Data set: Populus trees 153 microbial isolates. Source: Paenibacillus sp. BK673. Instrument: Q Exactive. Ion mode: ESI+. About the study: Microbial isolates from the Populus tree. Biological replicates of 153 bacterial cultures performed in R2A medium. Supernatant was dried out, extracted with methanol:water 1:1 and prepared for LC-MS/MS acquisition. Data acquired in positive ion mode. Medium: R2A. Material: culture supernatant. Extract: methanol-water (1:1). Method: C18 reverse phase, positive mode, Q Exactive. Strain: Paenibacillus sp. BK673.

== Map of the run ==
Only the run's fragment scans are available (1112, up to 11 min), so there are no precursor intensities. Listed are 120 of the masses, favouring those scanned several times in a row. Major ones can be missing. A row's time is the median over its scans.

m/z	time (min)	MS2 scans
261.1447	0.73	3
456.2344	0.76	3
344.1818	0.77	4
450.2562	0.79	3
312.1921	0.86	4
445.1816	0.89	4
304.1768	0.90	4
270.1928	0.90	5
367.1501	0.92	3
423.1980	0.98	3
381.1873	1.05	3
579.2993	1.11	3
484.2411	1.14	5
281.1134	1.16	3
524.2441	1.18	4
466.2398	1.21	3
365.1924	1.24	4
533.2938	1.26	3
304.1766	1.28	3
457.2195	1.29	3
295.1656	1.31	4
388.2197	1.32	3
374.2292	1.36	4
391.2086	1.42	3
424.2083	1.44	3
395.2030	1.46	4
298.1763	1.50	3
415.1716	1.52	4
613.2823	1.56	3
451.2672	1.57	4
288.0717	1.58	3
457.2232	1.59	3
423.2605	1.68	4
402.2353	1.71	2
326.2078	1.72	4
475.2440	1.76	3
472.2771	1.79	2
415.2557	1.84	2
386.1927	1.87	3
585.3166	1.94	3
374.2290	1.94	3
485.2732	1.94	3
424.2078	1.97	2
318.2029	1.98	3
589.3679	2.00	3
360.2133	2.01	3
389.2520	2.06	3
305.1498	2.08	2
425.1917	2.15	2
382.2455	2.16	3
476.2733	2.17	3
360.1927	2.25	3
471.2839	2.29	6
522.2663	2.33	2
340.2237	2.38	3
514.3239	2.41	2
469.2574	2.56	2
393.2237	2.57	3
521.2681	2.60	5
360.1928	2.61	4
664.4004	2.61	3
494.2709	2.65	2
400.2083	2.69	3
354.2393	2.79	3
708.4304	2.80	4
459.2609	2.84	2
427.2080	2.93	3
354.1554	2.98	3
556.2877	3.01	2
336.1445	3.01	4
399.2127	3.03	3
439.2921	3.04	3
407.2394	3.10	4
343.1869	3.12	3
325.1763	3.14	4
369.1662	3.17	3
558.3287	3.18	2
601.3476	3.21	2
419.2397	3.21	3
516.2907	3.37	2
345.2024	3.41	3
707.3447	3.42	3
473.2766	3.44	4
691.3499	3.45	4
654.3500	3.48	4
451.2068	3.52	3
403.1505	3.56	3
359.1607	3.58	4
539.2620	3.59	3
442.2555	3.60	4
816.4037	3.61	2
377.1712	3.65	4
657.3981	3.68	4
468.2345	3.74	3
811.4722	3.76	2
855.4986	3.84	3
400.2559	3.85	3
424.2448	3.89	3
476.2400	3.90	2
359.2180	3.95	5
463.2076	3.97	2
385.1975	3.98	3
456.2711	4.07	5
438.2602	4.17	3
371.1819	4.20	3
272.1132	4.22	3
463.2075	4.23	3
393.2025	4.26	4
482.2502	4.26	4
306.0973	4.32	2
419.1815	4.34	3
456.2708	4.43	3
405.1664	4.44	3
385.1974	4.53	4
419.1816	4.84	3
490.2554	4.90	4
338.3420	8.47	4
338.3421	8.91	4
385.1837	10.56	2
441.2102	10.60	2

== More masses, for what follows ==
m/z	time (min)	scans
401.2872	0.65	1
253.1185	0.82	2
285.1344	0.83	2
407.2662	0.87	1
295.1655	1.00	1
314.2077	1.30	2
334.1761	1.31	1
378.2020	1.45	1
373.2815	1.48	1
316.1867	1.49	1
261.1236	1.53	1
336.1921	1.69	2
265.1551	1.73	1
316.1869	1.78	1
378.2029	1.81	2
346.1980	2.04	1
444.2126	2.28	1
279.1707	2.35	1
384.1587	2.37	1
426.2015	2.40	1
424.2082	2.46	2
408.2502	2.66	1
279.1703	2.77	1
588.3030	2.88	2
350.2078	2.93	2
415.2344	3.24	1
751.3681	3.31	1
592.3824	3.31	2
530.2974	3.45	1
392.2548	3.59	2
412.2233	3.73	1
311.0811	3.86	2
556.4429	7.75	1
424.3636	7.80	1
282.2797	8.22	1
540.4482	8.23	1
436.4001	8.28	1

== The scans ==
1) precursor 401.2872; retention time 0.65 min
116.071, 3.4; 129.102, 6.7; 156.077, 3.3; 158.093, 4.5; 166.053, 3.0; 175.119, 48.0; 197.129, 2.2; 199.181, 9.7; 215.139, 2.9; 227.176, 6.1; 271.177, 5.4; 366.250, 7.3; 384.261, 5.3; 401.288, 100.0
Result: Tentatively CCCCC(NC(=O)C(N)C(C)CC)C(=O)NC(CCCN=C(N)N)C(=O)O or a related isomer (C18H36N6O4, [M+H]+). Class: Polypeptides.
Peak formulas, by exact mass:
401.288 C18H37N6O4+ precursor
384.261 C18H34N5O4+ (NH3 lost)
366.250 C18H32N5O3+ (H2O + NH3 lost)
271.177 C12H23N4O3+
227.176 C12H23N2O2+
215.139 C10H19N2O3+
199.181 C11H23N2O+
197.129 C10H17N2O2+
175.119 C6H15N4O2+
158.093 C6H12N3O2+
156.077 C6H10N3O2+
116.071 C5H10NO2+

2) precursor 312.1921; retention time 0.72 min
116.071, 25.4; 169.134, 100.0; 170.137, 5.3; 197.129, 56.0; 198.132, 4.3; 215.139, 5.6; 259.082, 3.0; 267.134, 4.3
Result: Tentatively Pro-Val-Pro, CC(C)C(NC(=O)C1CCCN1)C(=O)N1CCCC1C(=O)O or a related isomer (C15H25N3O4, [M+H]+). Class: Carboxylic acids and derivatives.
Peak formulas, by exact mass:
267.134 C13H19N2O4+ (C2H7N lost)
215.139 C10H19N2O3+ (C5H7NO lost)
197.129 C10H17N2O2+
169.134 C9H17N2O+
116.071 C5H10NO2+
Structure candidates for C15H25N3O4 [M+H]+, most likely first:
0.42 Pro-Val-Pro, CC(C)C(NC(=O)C1CCCN1)C(=O)N1CCCC1C(=O)O
0.11 Val-pro-pro, CC(C)C(N)C(=O)N1CCCC1C(=O)N1CCCC1C(=O)O
0.47 other

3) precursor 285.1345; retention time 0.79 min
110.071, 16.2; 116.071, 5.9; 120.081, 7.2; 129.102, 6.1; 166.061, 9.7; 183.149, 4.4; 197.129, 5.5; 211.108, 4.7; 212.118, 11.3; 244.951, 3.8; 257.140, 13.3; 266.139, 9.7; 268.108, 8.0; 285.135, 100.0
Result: Tentatively CYCLO(-HIS-PHE), O=C1NC(Cc2cnc[nH]2)C(=O)NC1Cc1ccccc1 or a related isomer (C15H16N4O2, [M+H]+). Class: Carboxylic acids and derivatives.
Peak formulas, by exact mass:
285.135 C15H17N4O2+ precursor
268.108 C15H14N3O2+ (NH3 lost)
257.140 C14H17N4O+ (CO lost)
212.118 C13H14N3+ (C2H3NO2 lost)
166.061 C7H8N3O2+
116.071 C5H10NO2+
110.071 C5H8N3+

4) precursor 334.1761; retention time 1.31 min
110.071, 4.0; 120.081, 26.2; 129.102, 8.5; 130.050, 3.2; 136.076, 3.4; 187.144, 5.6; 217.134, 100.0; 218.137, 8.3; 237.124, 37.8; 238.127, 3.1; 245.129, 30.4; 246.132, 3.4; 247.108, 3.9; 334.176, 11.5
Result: Tentatively Pro-Phe-Ala, CC(NC(=O)C(Cc1ccccc1)NC(=O)C1CCCN1)C(=O)O or a related isomer (C17H23N3O4, [M+H]+). Class: Polypeptides.
Peak formulas, by exact mass:
334.176 C17H24N3O4+ precursor
245.129 C14H17N2O2+ (C3H7NO2 lost)
237.124 C12H17N2O3+ (C5H7NO lost)
217.134 C13H17N2O+
187.144 C9H19N2O2+
110.071 C5H8N3+
Structure candidates for C17H23N3O4 [M+H]+, most likely first:
0.34 Pro-Phe-Ala, CC(NC(=O)C(Cc1ccccc1)NC(=O)C1CCCN1)C(=O)O
0.66 other

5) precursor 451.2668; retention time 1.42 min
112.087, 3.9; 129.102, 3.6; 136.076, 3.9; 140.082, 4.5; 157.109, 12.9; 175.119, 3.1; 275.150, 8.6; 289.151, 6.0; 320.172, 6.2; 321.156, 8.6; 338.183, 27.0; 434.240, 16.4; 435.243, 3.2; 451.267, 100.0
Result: Tentatively Arg-Tyr-Ile, CCC(C)C(NC(=O)C(Cc1ccc(O)cc1)NC(=O)C(N)CCCN=C(N)N)C(=O)O or a related isomer (C21H34N6O5, [M+H]+). Class: Polypeptides.
Peak formulas, by exact mass:
451.267 C21H35N6O5+ precursor
434.240 C21H32N5O5+ (NH3 lost)
338.183 C15H24N5O4+
321.156 C15H21N4O4+
320.172 C15H22N5O3+
289.151 C11H21N4O5+
275.150 C14H19N4O2+
175.119 C6H15N4O2+
157.109 C6H13N4O+
140.082 C6H10N3O+
112.087 C5H10N3+
Structure candidates for C21H34N6O5 [M+H]+, most likely first:
0.05 Arg-Tyr-Ile, CCC(C)C(NC(=O)C(Cc1ccc(O)cc1)NC(=O)C(N)CCCN=C(N)N)C(=O)O
0.05 Arg-Tyr-Leu, CC(C)CC(NC(=O)C(Cc1ccc(O)cc1)NC(=O)C(N)CCCN=C(N)N)C(=O)O
0.90 other

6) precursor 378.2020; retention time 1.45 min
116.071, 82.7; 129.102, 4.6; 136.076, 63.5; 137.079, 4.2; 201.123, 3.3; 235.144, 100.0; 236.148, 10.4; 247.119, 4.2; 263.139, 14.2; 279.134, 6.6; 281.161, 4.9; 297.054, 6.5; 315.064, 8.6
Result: Tentatively Tyr-Val-Pro, CC(C)C(NC(=O)C(N)Cc1ccc(O)cc1)C(=O)N1CCCC1C(=O)O or a related isomer (C19H27N3O5, [M+H]+). Class: Carboxylic acids and derivatives.
Peak formulas, by exact mass:
279.134 C14H19N2O4+ (C5H9NO lost)
263.139 C14H19N2O3+
235.144 C13H19N2O2+
116.071 C5H10NO2+

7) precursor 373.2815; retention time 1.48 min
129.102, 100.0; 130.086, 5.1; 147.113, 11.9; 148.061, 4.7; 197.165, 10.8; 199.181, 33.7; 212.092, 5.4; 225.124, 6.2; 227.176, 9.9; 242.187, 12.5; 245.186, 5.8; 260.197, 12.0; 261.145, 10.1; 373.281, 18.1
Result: Tentatively Leu-Lys-Leu, CC(C)CC(N)C(=O)NC(CCCCN)C(=O)NC(CC(C)C)C(=O)O or a related isomer (C18H36N4O4, [M+H]+).
Peak formulas, by exact mass:
373.281 C18H37N4O4+ precursor
260.197 C12H26N3O3+
245.186 C12H25N2O3+
242.187 C12H24N3O2+
227.176 C12H23N2O2+
199.181 C11H23N2O+
197.165 C11H21N2O+
148.061 C5H10NO4+
147.113 C6H15N2O2+
130.086 C6H12NO2+

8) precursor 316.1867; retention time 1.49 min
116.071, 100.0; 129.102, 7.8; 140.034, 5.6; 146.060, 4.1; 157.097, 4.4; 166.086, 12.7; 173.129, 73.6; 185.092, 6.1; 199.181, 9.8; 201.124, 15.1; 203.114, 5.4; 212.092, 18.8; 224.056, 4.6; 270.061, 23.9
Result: Tentatively Leu-Ser-Pro, CC(C)CC(N)C(=O)NC(CO)C(=O)N1CCCC1C(=O)O or a related isomer (C14H25N3O5, [M+H]+). Class: Carboxylic acids and derivatives.
Peak formulas, by exact mass:
212.092 C10H14NO4+
201.124 C9H17N2O3+
199.181 C11H23N2O+
185.092 C8H13N2O3+
173.129 C8H17N2O2+
166.086 C9H12NO2+
157.097 C7H13N2O2+
146.060 C9H8NO+
140.034 C6H6NO3+
116.071 C5H10NO2+

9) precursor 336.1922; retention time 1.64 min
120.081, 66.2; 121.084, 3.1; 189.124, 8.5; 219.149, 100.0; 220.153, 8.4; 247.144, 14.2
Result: Tentatively Phe-Val-Ala, CC(NC(=O)C(NC(=O)C(N)Cc1ccccc1)C(C)C)C(=O)O or a related isomer (C17H25N3O4, [M+H]+).
Peak formulas, by exact mass:
247.144 C14H19N2O2+ (C3H7NO2 lost)
219.149 C13H19N2O+
189.124 C8H17N2O3+
Structure candidates for C17H25N3O4 [M+H]+, most likely first:
0.35 Phe-Val-Ala, CC(NC(=O)C(NC(=O)C(N)Cc1ccccc1)C(C)C)C(=O)O
0.65 other

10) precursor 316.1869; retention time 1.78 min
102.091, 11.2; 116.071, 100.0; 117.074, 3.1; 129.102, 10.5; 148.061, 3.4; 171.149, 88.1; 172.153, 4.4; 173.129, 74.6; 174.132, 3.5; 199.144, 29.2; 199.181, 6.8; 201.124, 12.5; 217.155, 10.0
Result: Tentatively Ile-Ser-Pro, CCC(C)C(N)C(=O)NC(CO)C(=O)N1CCCC1C(=O)O or a related isomer (C14H25N3O5, [M+H]+). Class: Carboxylic acids and derivatives.
Peak formulas, by exact mass:
217.155 C10H21N2O3+ (C4H5NO2 lost)
201.124 C9H17N2O3+
199.181 C11H23N2O+
199.144 C10H19N2O2+
173.129 C8H17N2O2+
171.149 C9H19N2O+
116.071 C5H10NO2+
102.091 C5H12NO+

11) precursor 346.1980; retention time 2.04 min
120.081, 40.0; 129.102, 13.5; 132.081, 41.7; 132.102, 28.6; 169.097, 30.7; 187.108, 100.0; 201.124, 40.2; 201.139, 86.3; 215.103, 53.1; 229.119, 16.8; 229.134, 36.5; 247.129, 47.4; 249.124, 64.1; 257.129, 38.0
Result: Tentatively Ile-Asp-Val, CCC(C)C(N)C(=O)NC(CC(=O)O)C(=O)NC(C(=O)O)C(C)C or a related isomer (C15H27N3O6, [M+H]+). Class: Polypeptides.
Peak formulas, by exact mass:
257.129 C15H17N2O2+
249.124 C13H17N2O3+
247.129 C10H19N2O5+ (C5H9NO lost)
229.134 C14H17N2O+
229.119 C10H17N2O4+
215.103 C9H15N2O4+
201.139 C13H17N2+
201.124 C9H17N2O3+
187.108 C8H15N2O3+
169.097 C8H13N2O2+
132.102 C6H14NO2+
132.081 C9H10N+

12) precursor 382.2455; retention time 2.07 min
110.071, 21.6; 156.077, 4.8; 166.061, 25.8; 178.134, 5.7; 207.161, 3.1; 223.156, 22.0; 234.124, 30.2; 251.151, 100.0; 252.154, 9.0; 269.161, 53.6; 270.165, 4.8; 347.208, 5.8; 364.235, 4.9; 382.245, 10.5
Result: Tentatively CCC(C)C(N)C(=O)NC(Cc1cnc[nH]1)C(=O)NC(CC(C)C)C(=O)O or a related isomer (C18H31N5O4, [M+H]+). Class: Polypeptides.
Peak formulas, by exact mass:
382.245 C18H32N5O4+ precursor
364.235 C18H30N5O3+ (H2O lost)
347.208 C18H27N4O3+ (H2O + NH3 lost)
269.161 C12H21N4O3+
251.151 C12H19N4O2+
234.124 C12H16N3O2+
223.156 C11H19N4O+
178.134 C10H16N3+
166.061 C7H8N3O2+
156.077 C6H10N3O2+
110.071 C5H8N3+

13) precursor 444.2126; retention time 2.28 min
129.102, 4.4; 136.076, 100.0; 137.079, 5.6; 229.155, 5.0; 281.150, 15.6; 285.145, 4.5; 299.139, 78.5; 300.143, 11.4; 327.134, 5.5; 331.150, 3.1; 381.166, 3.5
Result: Tentatively Tyr-Tyr-Val, CC(C)C(NC(=O)C(Cc1ccc(O)cc1)NC(=O)C(N)Cc1ccc(O)cc1)C(=O)O or a related isomer (C23H29N3O6, [M+H]+).
Peak formulas, by exact mass:
327.134 C18H19N2O4+
299.139 C17H19N2O3+
285.145 C13H21N2O5+
281.150 C14H21N2O4+
229.155 C11H21N2O3+

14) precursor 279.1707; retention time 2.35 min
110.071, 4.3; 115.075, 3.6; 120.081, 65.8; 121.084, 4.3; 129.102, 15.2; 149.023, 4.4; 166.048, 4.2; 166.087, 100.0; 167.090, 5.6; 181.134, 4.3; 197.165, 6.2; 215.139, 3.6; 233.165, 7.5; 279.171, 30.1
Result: Tentatively H-Leu-Phe-OH, CC(C)CC(N)C(=O)NC(Cc1ccccc1)C(=O)O or a related isomer (C15H22N2O3, [M+H]+). Class: Carboxylic acids and derivatives.
Peak formulas, by exact mass:
279.171 C15H23N2O3+ precursor
233.165 C14H21N2O+ (CH2O2 lost)
197.165 C11H21N2O+ (C4H2O2 lost)
181.134 C10H17N2O+ (C5H6O2 lost)
166.087 C9H12NO2+
149.023 C8H5O3+

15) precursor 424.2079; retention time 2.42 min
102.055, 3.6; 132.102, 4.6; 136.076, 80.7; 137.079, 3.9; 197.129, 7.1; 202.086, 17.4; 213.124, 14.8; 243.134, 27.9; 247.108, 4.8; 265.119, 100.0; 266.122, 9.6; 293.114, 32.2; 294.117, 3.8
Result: Tentatively Tyr-Leu-Glu, CC(C)CC(NC(=O)C(N)Cc1ccc(O)cc1)C(=O)NC(CCC(=O)O)C(=O)O or a related isomer (C20H29N3O7, [M+H]+).
Peak formulas, by exact mass:
293.114 C14H17N2O5+
265.119 C13H17N2O4+
247.108 C13H15N2O3+
243.134 C11H19N2O4+
213.124 C10H17N2O3+
202.086 C12H12NO2+
197.129 C10H17N2O2+
132.102 C6H14NO2+

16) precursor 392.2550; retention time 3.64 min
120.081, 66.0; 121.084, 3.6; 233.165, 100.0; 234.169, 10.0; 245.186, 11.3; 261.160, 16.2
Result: Tentatively Phe-Leu-Leu, CC(C)CC(NC(=O)C(CC(C)C)NC(=O)C(N)Cc1ccccc1)C(=O)O or a related isomer (C21H33N3O4, [M+H]+). Class: Polypeptides.
Peak formulas, by exact mass:
261.160 C15H21N2O2+
245.186 C12H25N2O3+
233.165 C14H21N2O+
Structure candidates for C21H33N3O4 [M+H]+, most likely first:
0.34 Phe-Leu-Leu, CC(C)CC(NC(=O)C(CC(C)C)NC(=O)C(N)Cc1ccccc1)C(=O)O
0.14 Phe-Leu-Ile, CCC(C)C(NC(=O)C(CC(C)C)NC(=O)C(N)Cc1ccccc1)C(=O)O
0.08 Phe-Ile-Leu, CCC(C)C(NC(=O)C(N)Cc1ccccc1)C(=O)NC(CC(C)C)C(=O)O
0.05 Phe-Ile-Ile, CCC(C)C(NC(=O)C(NC(=O)C(N)Cc1ccccc1)C(C)CC)C(=O)O
0.39 other

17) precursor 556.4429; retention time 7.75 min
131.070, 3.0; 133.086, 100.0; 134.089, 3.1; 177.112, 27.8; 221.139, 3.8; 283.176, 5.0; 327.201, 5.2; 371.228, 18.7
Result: Tentatively Octaethylene glycol monododecyl ether, CCCCCCCCCCCCOCCOCCOCCOCCOCCOCCOCCOCCO or a related isomer (C28H58O9, [M+NH4]+). Class: Organooxygen compounds.
Peak formulas, by exact mass:
371.228 C16H35O9+
327.201 C14H31O8+
283.176 C12H27O7+
177.112 C8H17O4+
133.086 C6H13O3+

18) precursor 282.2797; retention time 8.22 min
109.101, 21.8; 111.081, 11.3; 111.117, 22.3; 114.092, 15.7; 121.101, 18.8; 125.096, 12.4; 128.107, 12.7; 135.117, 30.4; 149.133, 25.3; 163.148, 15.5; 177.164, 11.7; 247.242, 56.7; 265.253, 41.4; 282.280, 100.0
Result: Tentatively the lipid FA 18:1 amide (C18H35NO, [M+H]+).
Peak formulas, by exact mass:
282.280 C18H36NO+ precursor
265.253 C18H33O+ (NH3 lost)
247.242 C18H31+ (H2O + NH3 lost)
149.133 C11H17+
135.117 C10H15+
128.107 C7H14NO+
125.096 C8H13O+
121.101 C9H13+
114.092 C6H12NO+
111.117 C8H15+
111.081 C7H11O+
109.101 C8H13+

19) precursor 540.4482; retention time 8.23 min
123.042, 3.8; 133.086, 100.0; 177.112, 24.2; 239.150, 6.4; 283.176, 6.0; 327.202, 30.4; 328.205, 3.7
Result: Tentatively CCCCCCCCCCCCCCOCCOCCOCCOCCOCCOCCOCCO or a related isomer (C28H58O8, [M+NH4]+). Class: Organooxygen compounds.
Peak formulas, by exact mass:
327.202 C14H31O8+
283.176 C12H27O7+
239.150 C10H23O6+

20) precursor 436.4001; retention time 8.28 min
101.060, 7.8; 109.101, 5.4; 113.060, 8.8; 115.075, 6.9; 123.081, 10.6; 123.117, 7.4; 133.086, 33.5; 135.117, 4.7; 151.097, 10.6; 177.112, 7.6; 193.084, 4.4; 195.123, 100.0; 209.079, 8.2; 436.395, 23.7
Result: Tentatively 2-[2-[2-(2-hexadecoxyethoxy)ethoxy]ethoxy]ethanol, CCCCCCCCCCCCCCCCOCCOCCOCCOCCO or a related isomer (C24H50O5, [M+NH4]+). Class: Organooxygen compounds.
Peak formulas, by exact mass:
436.395 C24H54NO5+ precursor
195.123 C8H19O5+
151.097 C6H15O4+
135.117 C10H15+
123.117 C9H15+
123.081 C8H11O+
115.075 C6H11O2+
113.060 C6H9O2+
109.101 C8H13+
101.060 C5H9O2+

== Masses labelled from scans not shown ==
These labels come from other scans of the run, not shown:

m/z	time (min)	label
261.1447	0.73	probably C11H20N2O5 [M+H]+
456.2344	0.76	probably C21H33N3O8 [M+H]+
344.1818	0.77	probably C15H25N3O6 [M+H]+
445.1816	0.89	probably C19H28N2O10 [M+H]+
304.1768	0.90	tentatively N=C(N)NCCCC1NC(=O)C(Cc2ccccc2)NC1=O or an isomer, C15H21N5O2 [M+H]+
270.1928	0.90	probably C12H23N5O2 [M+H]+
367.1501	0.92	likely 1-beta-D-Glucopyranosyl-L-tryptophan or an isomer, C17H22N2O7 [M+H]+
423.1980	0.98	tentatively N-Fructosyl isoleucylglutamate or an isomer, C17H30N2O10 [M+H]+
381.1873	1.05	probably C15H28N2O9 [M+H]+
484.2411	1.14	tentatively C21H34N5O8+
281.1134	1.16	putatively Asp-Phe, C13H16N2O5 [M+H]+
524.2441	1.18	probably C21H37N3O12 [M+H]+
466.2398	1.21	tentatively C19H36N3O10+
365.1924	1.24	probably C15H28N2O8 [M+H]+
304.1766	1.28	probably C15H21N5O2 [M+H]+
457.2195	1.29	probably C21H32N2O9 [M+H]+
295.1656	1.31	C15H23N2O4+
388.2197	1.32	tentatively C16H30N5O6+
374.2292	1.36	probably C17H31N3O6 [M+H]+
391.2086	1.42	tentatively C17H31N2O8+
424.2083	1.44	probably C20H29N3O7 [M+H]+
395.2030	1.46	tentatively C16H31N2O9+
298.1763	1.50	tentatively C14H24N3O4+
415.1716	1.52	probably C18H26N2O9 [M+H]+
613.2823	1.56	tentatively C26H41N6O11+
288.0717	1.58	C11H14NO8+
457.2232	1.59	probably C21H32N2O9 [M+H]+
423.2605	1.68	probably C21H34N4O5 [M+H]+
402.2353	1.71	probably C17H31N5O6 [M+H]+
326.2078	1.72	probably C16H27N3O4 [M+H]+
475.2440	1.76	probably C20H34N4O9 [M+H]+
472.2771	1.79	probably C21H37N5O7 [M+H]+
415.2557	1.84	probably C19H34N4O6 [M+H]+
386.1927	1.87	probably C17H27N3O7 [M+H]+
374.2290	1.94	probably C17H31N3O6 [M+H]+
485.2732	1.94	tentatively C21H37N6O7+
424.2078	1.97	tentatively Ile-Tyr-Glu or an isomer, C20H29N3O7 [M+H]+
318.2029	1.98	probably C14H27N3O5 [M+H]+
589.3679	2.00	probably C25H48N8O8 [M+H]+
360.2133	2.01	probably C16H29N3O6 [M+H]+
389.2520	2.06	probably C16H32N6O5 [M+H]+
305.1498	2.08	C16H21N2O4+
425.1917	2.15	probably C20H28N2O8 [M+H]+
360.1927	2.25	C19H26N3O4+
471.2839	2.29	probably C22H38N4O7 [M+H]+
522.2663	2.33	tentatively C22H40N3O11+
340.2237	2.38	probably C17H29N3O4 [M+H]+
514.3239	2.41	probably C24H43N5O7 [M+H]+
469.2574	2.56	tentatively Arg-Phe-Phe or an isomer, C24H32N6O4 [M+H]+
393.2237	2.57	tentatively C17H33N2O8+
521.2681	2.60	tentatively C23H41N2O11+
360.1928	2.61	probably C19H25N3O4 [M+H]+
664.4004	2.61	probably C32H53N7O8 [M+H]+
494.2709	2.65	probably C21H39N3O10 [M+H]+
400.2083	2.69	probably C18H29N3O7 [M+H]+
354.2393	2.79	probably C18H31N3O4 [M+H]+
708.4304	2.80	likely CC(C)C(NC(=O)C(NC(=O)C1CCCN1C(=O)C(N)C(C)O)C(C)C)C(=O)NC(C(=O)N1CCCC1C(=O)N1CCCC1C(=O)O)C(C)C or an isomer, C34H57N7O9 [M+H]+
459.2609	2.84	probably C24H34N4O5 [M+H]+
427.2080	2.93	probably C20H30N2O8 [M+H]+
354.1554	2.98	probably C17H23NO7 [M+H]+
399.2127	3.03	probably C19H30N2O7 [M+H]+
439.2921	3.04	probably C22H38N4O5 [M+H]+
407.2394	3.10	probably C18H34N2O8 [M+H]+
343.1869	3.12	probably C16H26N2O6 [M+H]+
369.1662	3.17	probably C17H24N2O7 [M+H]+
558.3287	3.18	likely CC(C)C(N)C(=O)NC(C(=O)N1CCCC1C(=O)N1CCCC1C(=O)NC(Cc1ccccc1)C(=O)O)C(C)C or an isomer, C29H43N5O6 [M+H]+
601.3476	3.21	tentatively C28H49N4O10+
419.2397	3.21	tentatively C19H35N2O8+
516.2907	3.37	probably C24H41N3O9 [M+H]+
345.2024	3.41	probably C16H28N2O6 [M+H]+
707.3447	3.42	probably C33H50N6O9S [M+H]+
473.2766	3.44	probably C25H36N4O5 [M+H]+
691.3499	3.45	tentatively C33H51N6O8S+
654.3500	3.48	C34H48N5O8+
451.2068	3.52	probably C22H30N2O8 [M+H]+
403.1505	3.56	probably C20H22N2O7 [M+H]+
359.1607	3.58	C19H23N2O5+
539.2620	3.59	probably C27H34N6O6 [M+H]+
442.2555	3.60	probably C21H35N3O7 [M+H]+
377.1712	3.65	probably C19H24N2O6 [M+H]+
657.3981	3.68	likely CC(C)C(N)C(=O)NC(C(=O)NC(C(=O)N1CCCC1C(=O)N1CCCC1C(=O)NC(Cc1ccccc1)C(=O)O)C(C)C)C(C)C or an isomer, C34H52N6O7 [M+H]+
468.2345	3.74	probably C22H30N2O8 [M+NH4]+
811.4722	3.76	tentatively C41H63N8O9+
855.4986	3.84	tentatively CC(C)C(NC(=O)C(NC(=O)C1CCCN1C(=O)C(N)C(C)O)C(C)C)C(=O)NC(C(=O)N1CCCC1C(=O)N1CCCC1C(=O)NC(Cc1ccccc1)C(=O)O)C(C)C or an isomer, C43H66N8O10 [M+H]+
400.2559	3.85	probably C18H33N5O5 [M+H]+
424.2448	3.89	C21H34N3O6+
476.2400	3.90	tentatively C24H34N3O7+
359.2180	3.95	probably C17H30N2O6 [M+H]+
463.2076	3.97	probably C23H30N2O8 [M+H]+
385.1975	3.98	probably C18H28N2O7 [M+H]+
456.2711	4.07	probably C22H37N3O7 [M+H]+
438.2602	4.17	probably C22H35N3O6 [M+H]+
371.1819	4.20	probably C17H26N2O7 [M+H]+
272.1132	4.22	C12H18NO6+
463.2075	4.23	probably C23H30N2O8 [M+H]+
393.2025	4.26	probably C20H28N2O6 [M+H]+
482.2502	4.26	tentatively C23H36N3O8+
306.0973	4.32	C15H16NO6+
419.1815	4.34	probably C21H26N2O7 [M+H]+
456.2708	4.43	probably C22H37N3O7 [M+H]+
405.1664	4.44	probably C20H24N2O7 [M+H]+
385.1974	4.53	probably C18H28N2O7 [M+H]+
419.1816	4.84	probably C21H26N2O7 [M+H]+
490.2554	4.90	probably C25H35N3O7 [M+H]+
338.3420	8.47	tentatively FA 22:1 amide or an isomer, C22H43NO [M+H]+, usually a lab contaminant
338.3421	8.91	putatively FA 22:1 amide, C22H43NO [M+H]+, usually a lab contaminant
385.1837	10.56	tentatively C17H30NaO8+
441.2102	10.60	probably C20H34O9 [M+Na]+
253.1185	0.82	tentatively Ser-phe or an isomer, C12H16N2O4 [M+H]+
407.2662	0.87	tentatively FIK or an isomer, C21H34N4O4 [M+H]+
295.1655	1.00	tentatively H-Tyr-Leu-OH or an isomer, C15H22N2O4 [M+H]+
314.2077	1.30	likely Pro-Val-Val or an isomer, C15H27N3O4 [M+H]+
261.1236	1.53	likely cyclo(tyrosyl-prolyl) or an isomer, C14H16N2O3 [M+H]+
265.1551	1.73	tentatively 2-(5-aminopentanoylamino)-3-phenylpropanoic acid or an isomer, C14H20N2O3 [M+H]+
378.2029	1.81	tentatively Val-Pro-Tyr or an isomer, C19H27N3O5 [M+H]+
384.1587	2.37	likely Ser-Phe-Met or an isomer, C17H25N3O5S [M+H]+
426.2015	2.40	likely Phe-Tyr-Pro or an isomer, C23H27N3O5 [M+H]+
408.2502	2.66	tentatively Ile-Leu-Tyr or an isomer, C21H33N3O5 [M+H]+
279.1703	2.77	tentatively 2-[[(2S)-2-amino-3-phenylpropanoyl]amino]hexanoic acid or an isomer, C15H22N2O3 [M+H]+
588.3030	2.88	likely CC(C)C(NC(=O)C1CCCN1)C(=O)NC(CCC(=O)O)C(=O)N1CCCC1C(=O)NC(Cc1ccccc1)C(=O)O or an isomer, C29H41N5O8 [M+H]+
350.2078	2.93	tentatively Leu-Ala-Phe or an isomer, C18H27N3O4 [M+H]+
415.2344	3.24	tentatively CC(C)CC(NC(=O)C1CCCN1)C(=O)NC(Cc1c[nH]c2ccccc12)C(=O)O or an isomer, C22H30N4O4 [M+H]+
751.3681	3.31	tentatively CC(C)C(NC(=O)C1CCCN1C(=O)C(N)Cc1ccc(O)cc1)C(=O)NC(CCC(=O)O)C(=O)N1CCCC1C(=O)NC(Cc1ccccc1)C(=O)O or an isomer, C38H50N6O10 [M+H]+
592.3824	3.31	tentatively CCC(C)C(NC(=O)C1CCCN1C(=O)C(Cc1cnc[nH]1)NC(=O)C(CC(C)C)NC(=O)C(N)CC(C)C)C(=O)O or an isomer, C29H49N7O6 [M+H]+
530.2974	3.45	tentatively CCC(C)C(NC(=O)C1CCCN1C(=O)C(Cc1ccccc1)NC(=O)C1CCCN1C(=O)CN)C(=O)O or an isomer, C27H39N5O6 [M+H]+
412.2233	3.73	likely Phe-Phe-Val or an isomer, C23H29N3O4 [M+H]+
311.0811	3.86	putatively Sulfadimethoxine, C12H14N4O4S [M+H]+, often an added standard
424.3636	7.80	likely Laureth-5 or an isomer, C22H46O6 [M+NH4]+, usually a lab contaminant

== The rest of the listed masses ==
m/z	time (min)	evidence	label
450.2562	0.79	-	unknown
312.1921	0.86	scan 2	tentatively Pro-Val-Pro or an isomer, C15H25N3O4 [M+H]+
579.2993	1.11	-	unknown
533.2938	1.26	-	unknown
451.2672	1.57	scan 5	tentatively Arg-Tyr-Ile or an isomer, C21H34N6O5 [M+H]+
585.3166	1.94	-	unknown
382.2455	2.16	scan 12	tentatively CCC(C)C(N)C(=O)NC(Cc1cnc[nH]1)C(=O)NC(CC(C)C)C(=O)O or an isomer, C18H31N5O4 [M+H]+
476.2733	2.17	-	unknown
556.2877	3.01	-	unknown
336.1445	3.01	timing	probably [M+H-H2O]+ of the molecule that gives 354.1554 (C17H23NO7)
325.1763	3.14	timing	probably [M+H-H2O]+ of the molecule that gives 343.1869 (C16H26N2O6)
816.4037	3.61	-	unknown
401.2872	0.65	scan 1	tentatively CCCCC(NC(=O)C(N)C(C)CC)C(=O)NC(CCCN=C(N)N)C(=O)O or an isomer, C18H36N6O4 [M+H]+
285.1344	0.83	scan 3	tentatively CYCLO(-HIS-PHE) or an isomer, C15H16N4O2 [M+H]+
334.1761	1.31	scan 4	tentatively Pro-Phe-Ala or an isomer, C17H23N3O4 [M+H]+
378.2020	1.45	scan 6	tentatively Tyr-Val-Pro or an isomer, C19H27N3O5 [M+H]+
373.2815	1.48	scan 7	tentatively Leu-Lys-Leu or an isomer, C18H36N4O4 [M+H]+
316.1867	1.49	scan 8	tentatively Leu-Ser-Pro or an isomer, C14H25N3O5 [M+H]+
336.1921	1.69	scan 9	tentatively Phe-Val-Ala or an isomer, C17H25N3O4 [M+H]+
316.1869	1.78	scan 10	tentatively Ile-Ser-Pro or an isomer, C14H25N3O5 [M+H]+
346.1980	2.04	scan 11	tentatively Ile-Asp-Val or an isomer, C15H27N3O6 [M+H]+
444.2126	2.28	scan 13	tentatively Tyr-Tyr-Val or an isomer, C23H29N3O6 [M+H]+
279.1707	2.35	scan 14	tentatively H-Leu-Phe-OH or an isomer, C15H22N2O3 [M+H]+
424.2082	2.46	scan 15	tentatively Tyr-Leu-Glu or an isomer, C20H29N3O7 [M+H]+
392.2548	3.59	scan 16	tentatively Phe-Leu-Leu or an isomer, C21H33N3O4 [M+H]+
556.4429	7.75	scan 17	tentatively Octaethylene glycol monododecyl ether or an isomer, C28H58O9 [M+NH4]+, usually a lab contaminant
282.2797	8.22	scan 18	tentatively FA 18:1 amide, C18H35NO [M+H]+, usually a lab contaminant
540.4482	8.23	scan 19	tentatively CCCCCCCCCCCCCCOCCOCCOCCOCCOCCOCCOCCO or an isomer, C28H58O8 [M+NH4]+, usually a lab contaminant
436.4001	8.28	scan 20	tentatively 2-[2-[2-(2-hexadecoxyethoxy)ethoxy]ethoxy]ethanol or an isomer, C24H50O5 [M+NH4]+, usually a lab contaminant

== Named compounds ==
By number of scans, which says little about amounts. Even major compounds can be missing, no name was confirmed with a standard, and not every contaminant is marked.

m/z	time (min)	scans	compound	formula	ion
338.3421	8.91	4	putatively FA 22:1 amide, usually a lab contaminant	C22H43NO	[M+H]+
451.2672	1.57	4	tentatively Arg-Tyr-Ile or an isomer	C21H34N6O5	[M+H]+
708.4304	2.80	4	likely CC(C)C(NC(=O)C(NC(=O)C1CCCN1C(=O)C(N)C(C)O)C(C)C)C(=O)NC(C(=O)N1CCCC1C(=O)N1CCCC1C(=O)O)C(C)C or an isomer	C34H57N7O9	[M+H]+
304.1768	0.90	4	tentatively N=C(N)NCCCC1NC(=O)C(Cc2ccccc2)NC1=O or an isomer	C15H21N5O2	[M+H]+
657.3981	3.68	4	likely CC(C)C(N)C(=O)NC(C(=O)NC(C(=O)N1CCCC1C(=O)N1CCCC1C(=O)NC(Cc1ccccc1)C(=O)O)C(C)C)C(C)C or an isomer	C34H52N6O7	[M+H]+
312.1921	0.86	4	tentatively Pro-Val-Pro or an isomer	C15H25N3O4	[M+H]+
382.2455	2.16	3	tentatively CCC(C)C(N)C(=O)NC(Cc1cnc[nH]1)C(=O)NC(CC(C)C)C(=O)O or an isomer	C18H31N5O4	[M+H]+
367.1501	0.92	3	likely 1-beta-D-Glucopyranosyl-L-tryptophan or an isomer	C17H22N2O7	[M+H]+
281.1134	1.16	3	putatively Asp-Phe	C13H16N2O5	[M+H]+
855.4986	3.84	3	tentatively CC(C)C(NC(=O)C(NC(=O)C1CCCN1C(=O)C(N)C(C)O)C(C)C)C(=O)NC(C(=O)N1CCCC1C(=O)N1CCCC1C(=O)NC(Cc1ccccc1)C(=O)O)C(C)C or an isomer	C43H66N8O10	[M+H]+
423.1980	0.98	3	tentatively N-Fructosyl isoleucylglutamate or an isomer	C17H30N2O10	[M+H]+
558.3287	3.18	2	likely CC(C)C(N)C(=O)NC(C(=O)N1CCCC1C(=O)N1CCCC1C(=O)NC(Cc1ccccc1)C(=O)O)C(C)C or an isomer	C29H43N5O6	[M+H]+
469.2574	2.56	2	tentatively Arg-Phe-Phe or an isomer	C24H32N6O4	[M+H]+
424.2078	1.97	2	tentatively Ile-Tyr-Glu or an isomer	C20H29N3O7	[M+H]+
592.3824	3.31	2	tentatively CCC(C)C(NC(=O)C1CCCN1C(=O)C(Cc1cnc[nH]1)NC(=O)C(CC(C)C)NC(=O)C(N)CC(C)C)C(=O)O or an isomer	C29H49N7O6	[M+H]+
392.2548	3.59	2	tentatively Phe-Leu-Leu or an isomer	C21H33N3O4	[M+H]+
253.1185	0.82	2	tentatively Ser-phe or an isomer	C12H16N2O4	[M+H]+
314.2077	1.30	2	likely Pro-Val-Val or an isomer	C15H27N3O4	[M+H]+
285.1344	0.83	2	tentatively CYCLO(-HIS-PHE) or an isomer	C15H16N4O2	[M+H]+
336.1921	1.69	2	tentatively Phe-Val-Ala or an isomer	C17H25N3O4	[M+H]+
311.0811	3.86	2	putatively Sulfadimethoxine, often an added standard	C12H14N4O4S	[M+H]+
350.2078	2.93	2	tentatively Leu-Ala-Phe or an isomer	C18H27N3O4	[M+H]+
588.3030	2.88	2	likely CC(C)C(NC(=O)C1CCCN1)C(=O)NC(CCC(=O)O)C(=O)N1CCCC1C(=O)NC(Cc1ccccc1)C(=O)O or an isomer	C29H41N5O8	[M+H]+
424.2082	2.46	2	tentatively Tyr-Leu-Glu or an isomer	C20H29N3O7	[M+H]+
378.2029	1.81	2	tentatively Val-Pro-Tyr or an isomer	C19H27N3O5	[M+H]+
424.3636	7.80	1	likely Laureth-5 or an isomer, usually a lab contaminant	C22H46O6	[M+NH4]+
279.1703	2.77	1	tentatively 2-[[(2S)-2-amino-3-phenylpropanoyl]amino]hexanoic acid or an isomer	C15H22N2O3	[M+H]+
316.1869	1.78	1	tentatively Ile-Ser-Pro or an isomer	C14H25N3O5	[M+H]+
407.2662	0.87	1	tentatively FIK or an isomer	C21H34N4O4	[M+H]+
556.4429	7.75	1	tentatively Octaethylene glycol monododecyl ether or an isomer, usually a lab contaminant	C28H58O9	[M+NH4]+
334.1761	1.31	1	tentatively Pro-Phe-Ala or an isomer	C17H23N3O4	[M+H]+
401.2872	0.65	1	tentatively CCCCC(NC(=O)C(N)C(C)CC)C(=O)NC(CCCN=C(N)N)C(=O)O or an isomer	C18H36N6O4	[M+H]+
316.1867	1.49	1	tentatively Leu-Ser-Pro or an isomer	C14H25N3O5	[M+H]+
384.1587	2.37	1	likely Ser-Phe-Met or an isomer	C17H25N3O5S	[M+H]+
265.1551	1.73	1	tentatively 2-(5-aminopentanoylamino)-3-phenylpropanoic acid or an isomer	C14H20N2O3	[M+H]+
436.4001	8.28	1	tentatively 2-[2-[2-(2-hexadecoxyethoxy)ethoxy]ethoxy]ethanol or an isomer, usually a lab contaminant	C24H50O5	[M+NH4]+
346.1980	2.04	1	tentatively Ile-Asp-Val or an isomer	C15H27N3O6	[M+H]+
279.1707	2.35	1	tentatively H-Leu-Phe-OH or an isomer	C15H22N2O3	[M+H]+
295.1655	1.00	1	tentatively H-Tyr-Leu-OH or an isomer	C15H22N2O4	[M+H]+
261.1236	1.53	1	likely cyclo(tyrosyl-prolyl) or an isomer	C14H16N2O3	[M+H]+
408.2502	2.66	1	tentatively Ile-Leu-Tyr or an isomer	C21H33N3O5	[M+H]+
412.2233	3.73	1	likely Phe-Phe-Val or an isomer	C23H29N3O4	[M+H]+
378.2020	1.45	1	tentatively Tyr-Val-Pro or an isomer	C19H27N3O5	[M+H]+
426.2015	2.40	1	likely Phe-Tyr-Pro or an isomer	C23H27N3O5	[M+H]+
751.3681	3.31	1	tentatively CC(C)C(NC(=O)C1CCCN1C(=O)C(N)Cc1ccc(O)cc1)C(=O)NC(CCC(=O)O)C(=O)N1CCCC1C(=O)NC(Cc1ccccc1)C(=O)O or an isomer	C38H50N6O10	[M+H]+
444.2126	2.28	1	tentatively Tyr-Tyr-Val or an isomer	C23H29N3O6	[M+H]+
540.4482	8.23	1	tentatively CCCCCCCCCCCCCCOCCOCCOCCOCCOCCOCCOCCO or an isomer, usually a lab contaminant	C28H58O8	[M+NH4]+
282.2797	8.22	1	tentatively FA 18:1 amide, usually a lab contaminant	C18H35NO	[M+H]+
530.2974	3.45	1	tentatively CCC(C)C(NC(=O)C1CCCN1C(=O)C(Cc1ccccc1)NC(=O)C1CCCN1C(=O)CN)C(=O)O or an isomer	C27H39N5O6	[M+H]+
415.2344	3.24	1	tentatively CC(C)CC(NC(=O)C1CCCN1)C(=O)NC(Cc1c[nH]c2ccccc12)C(=O)O or an isomer	C22H30N4O4	[M+H]+
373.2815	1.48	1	tentatively Leu-Lys-Leu or an isomer	C18H36N4O4	[M+H]+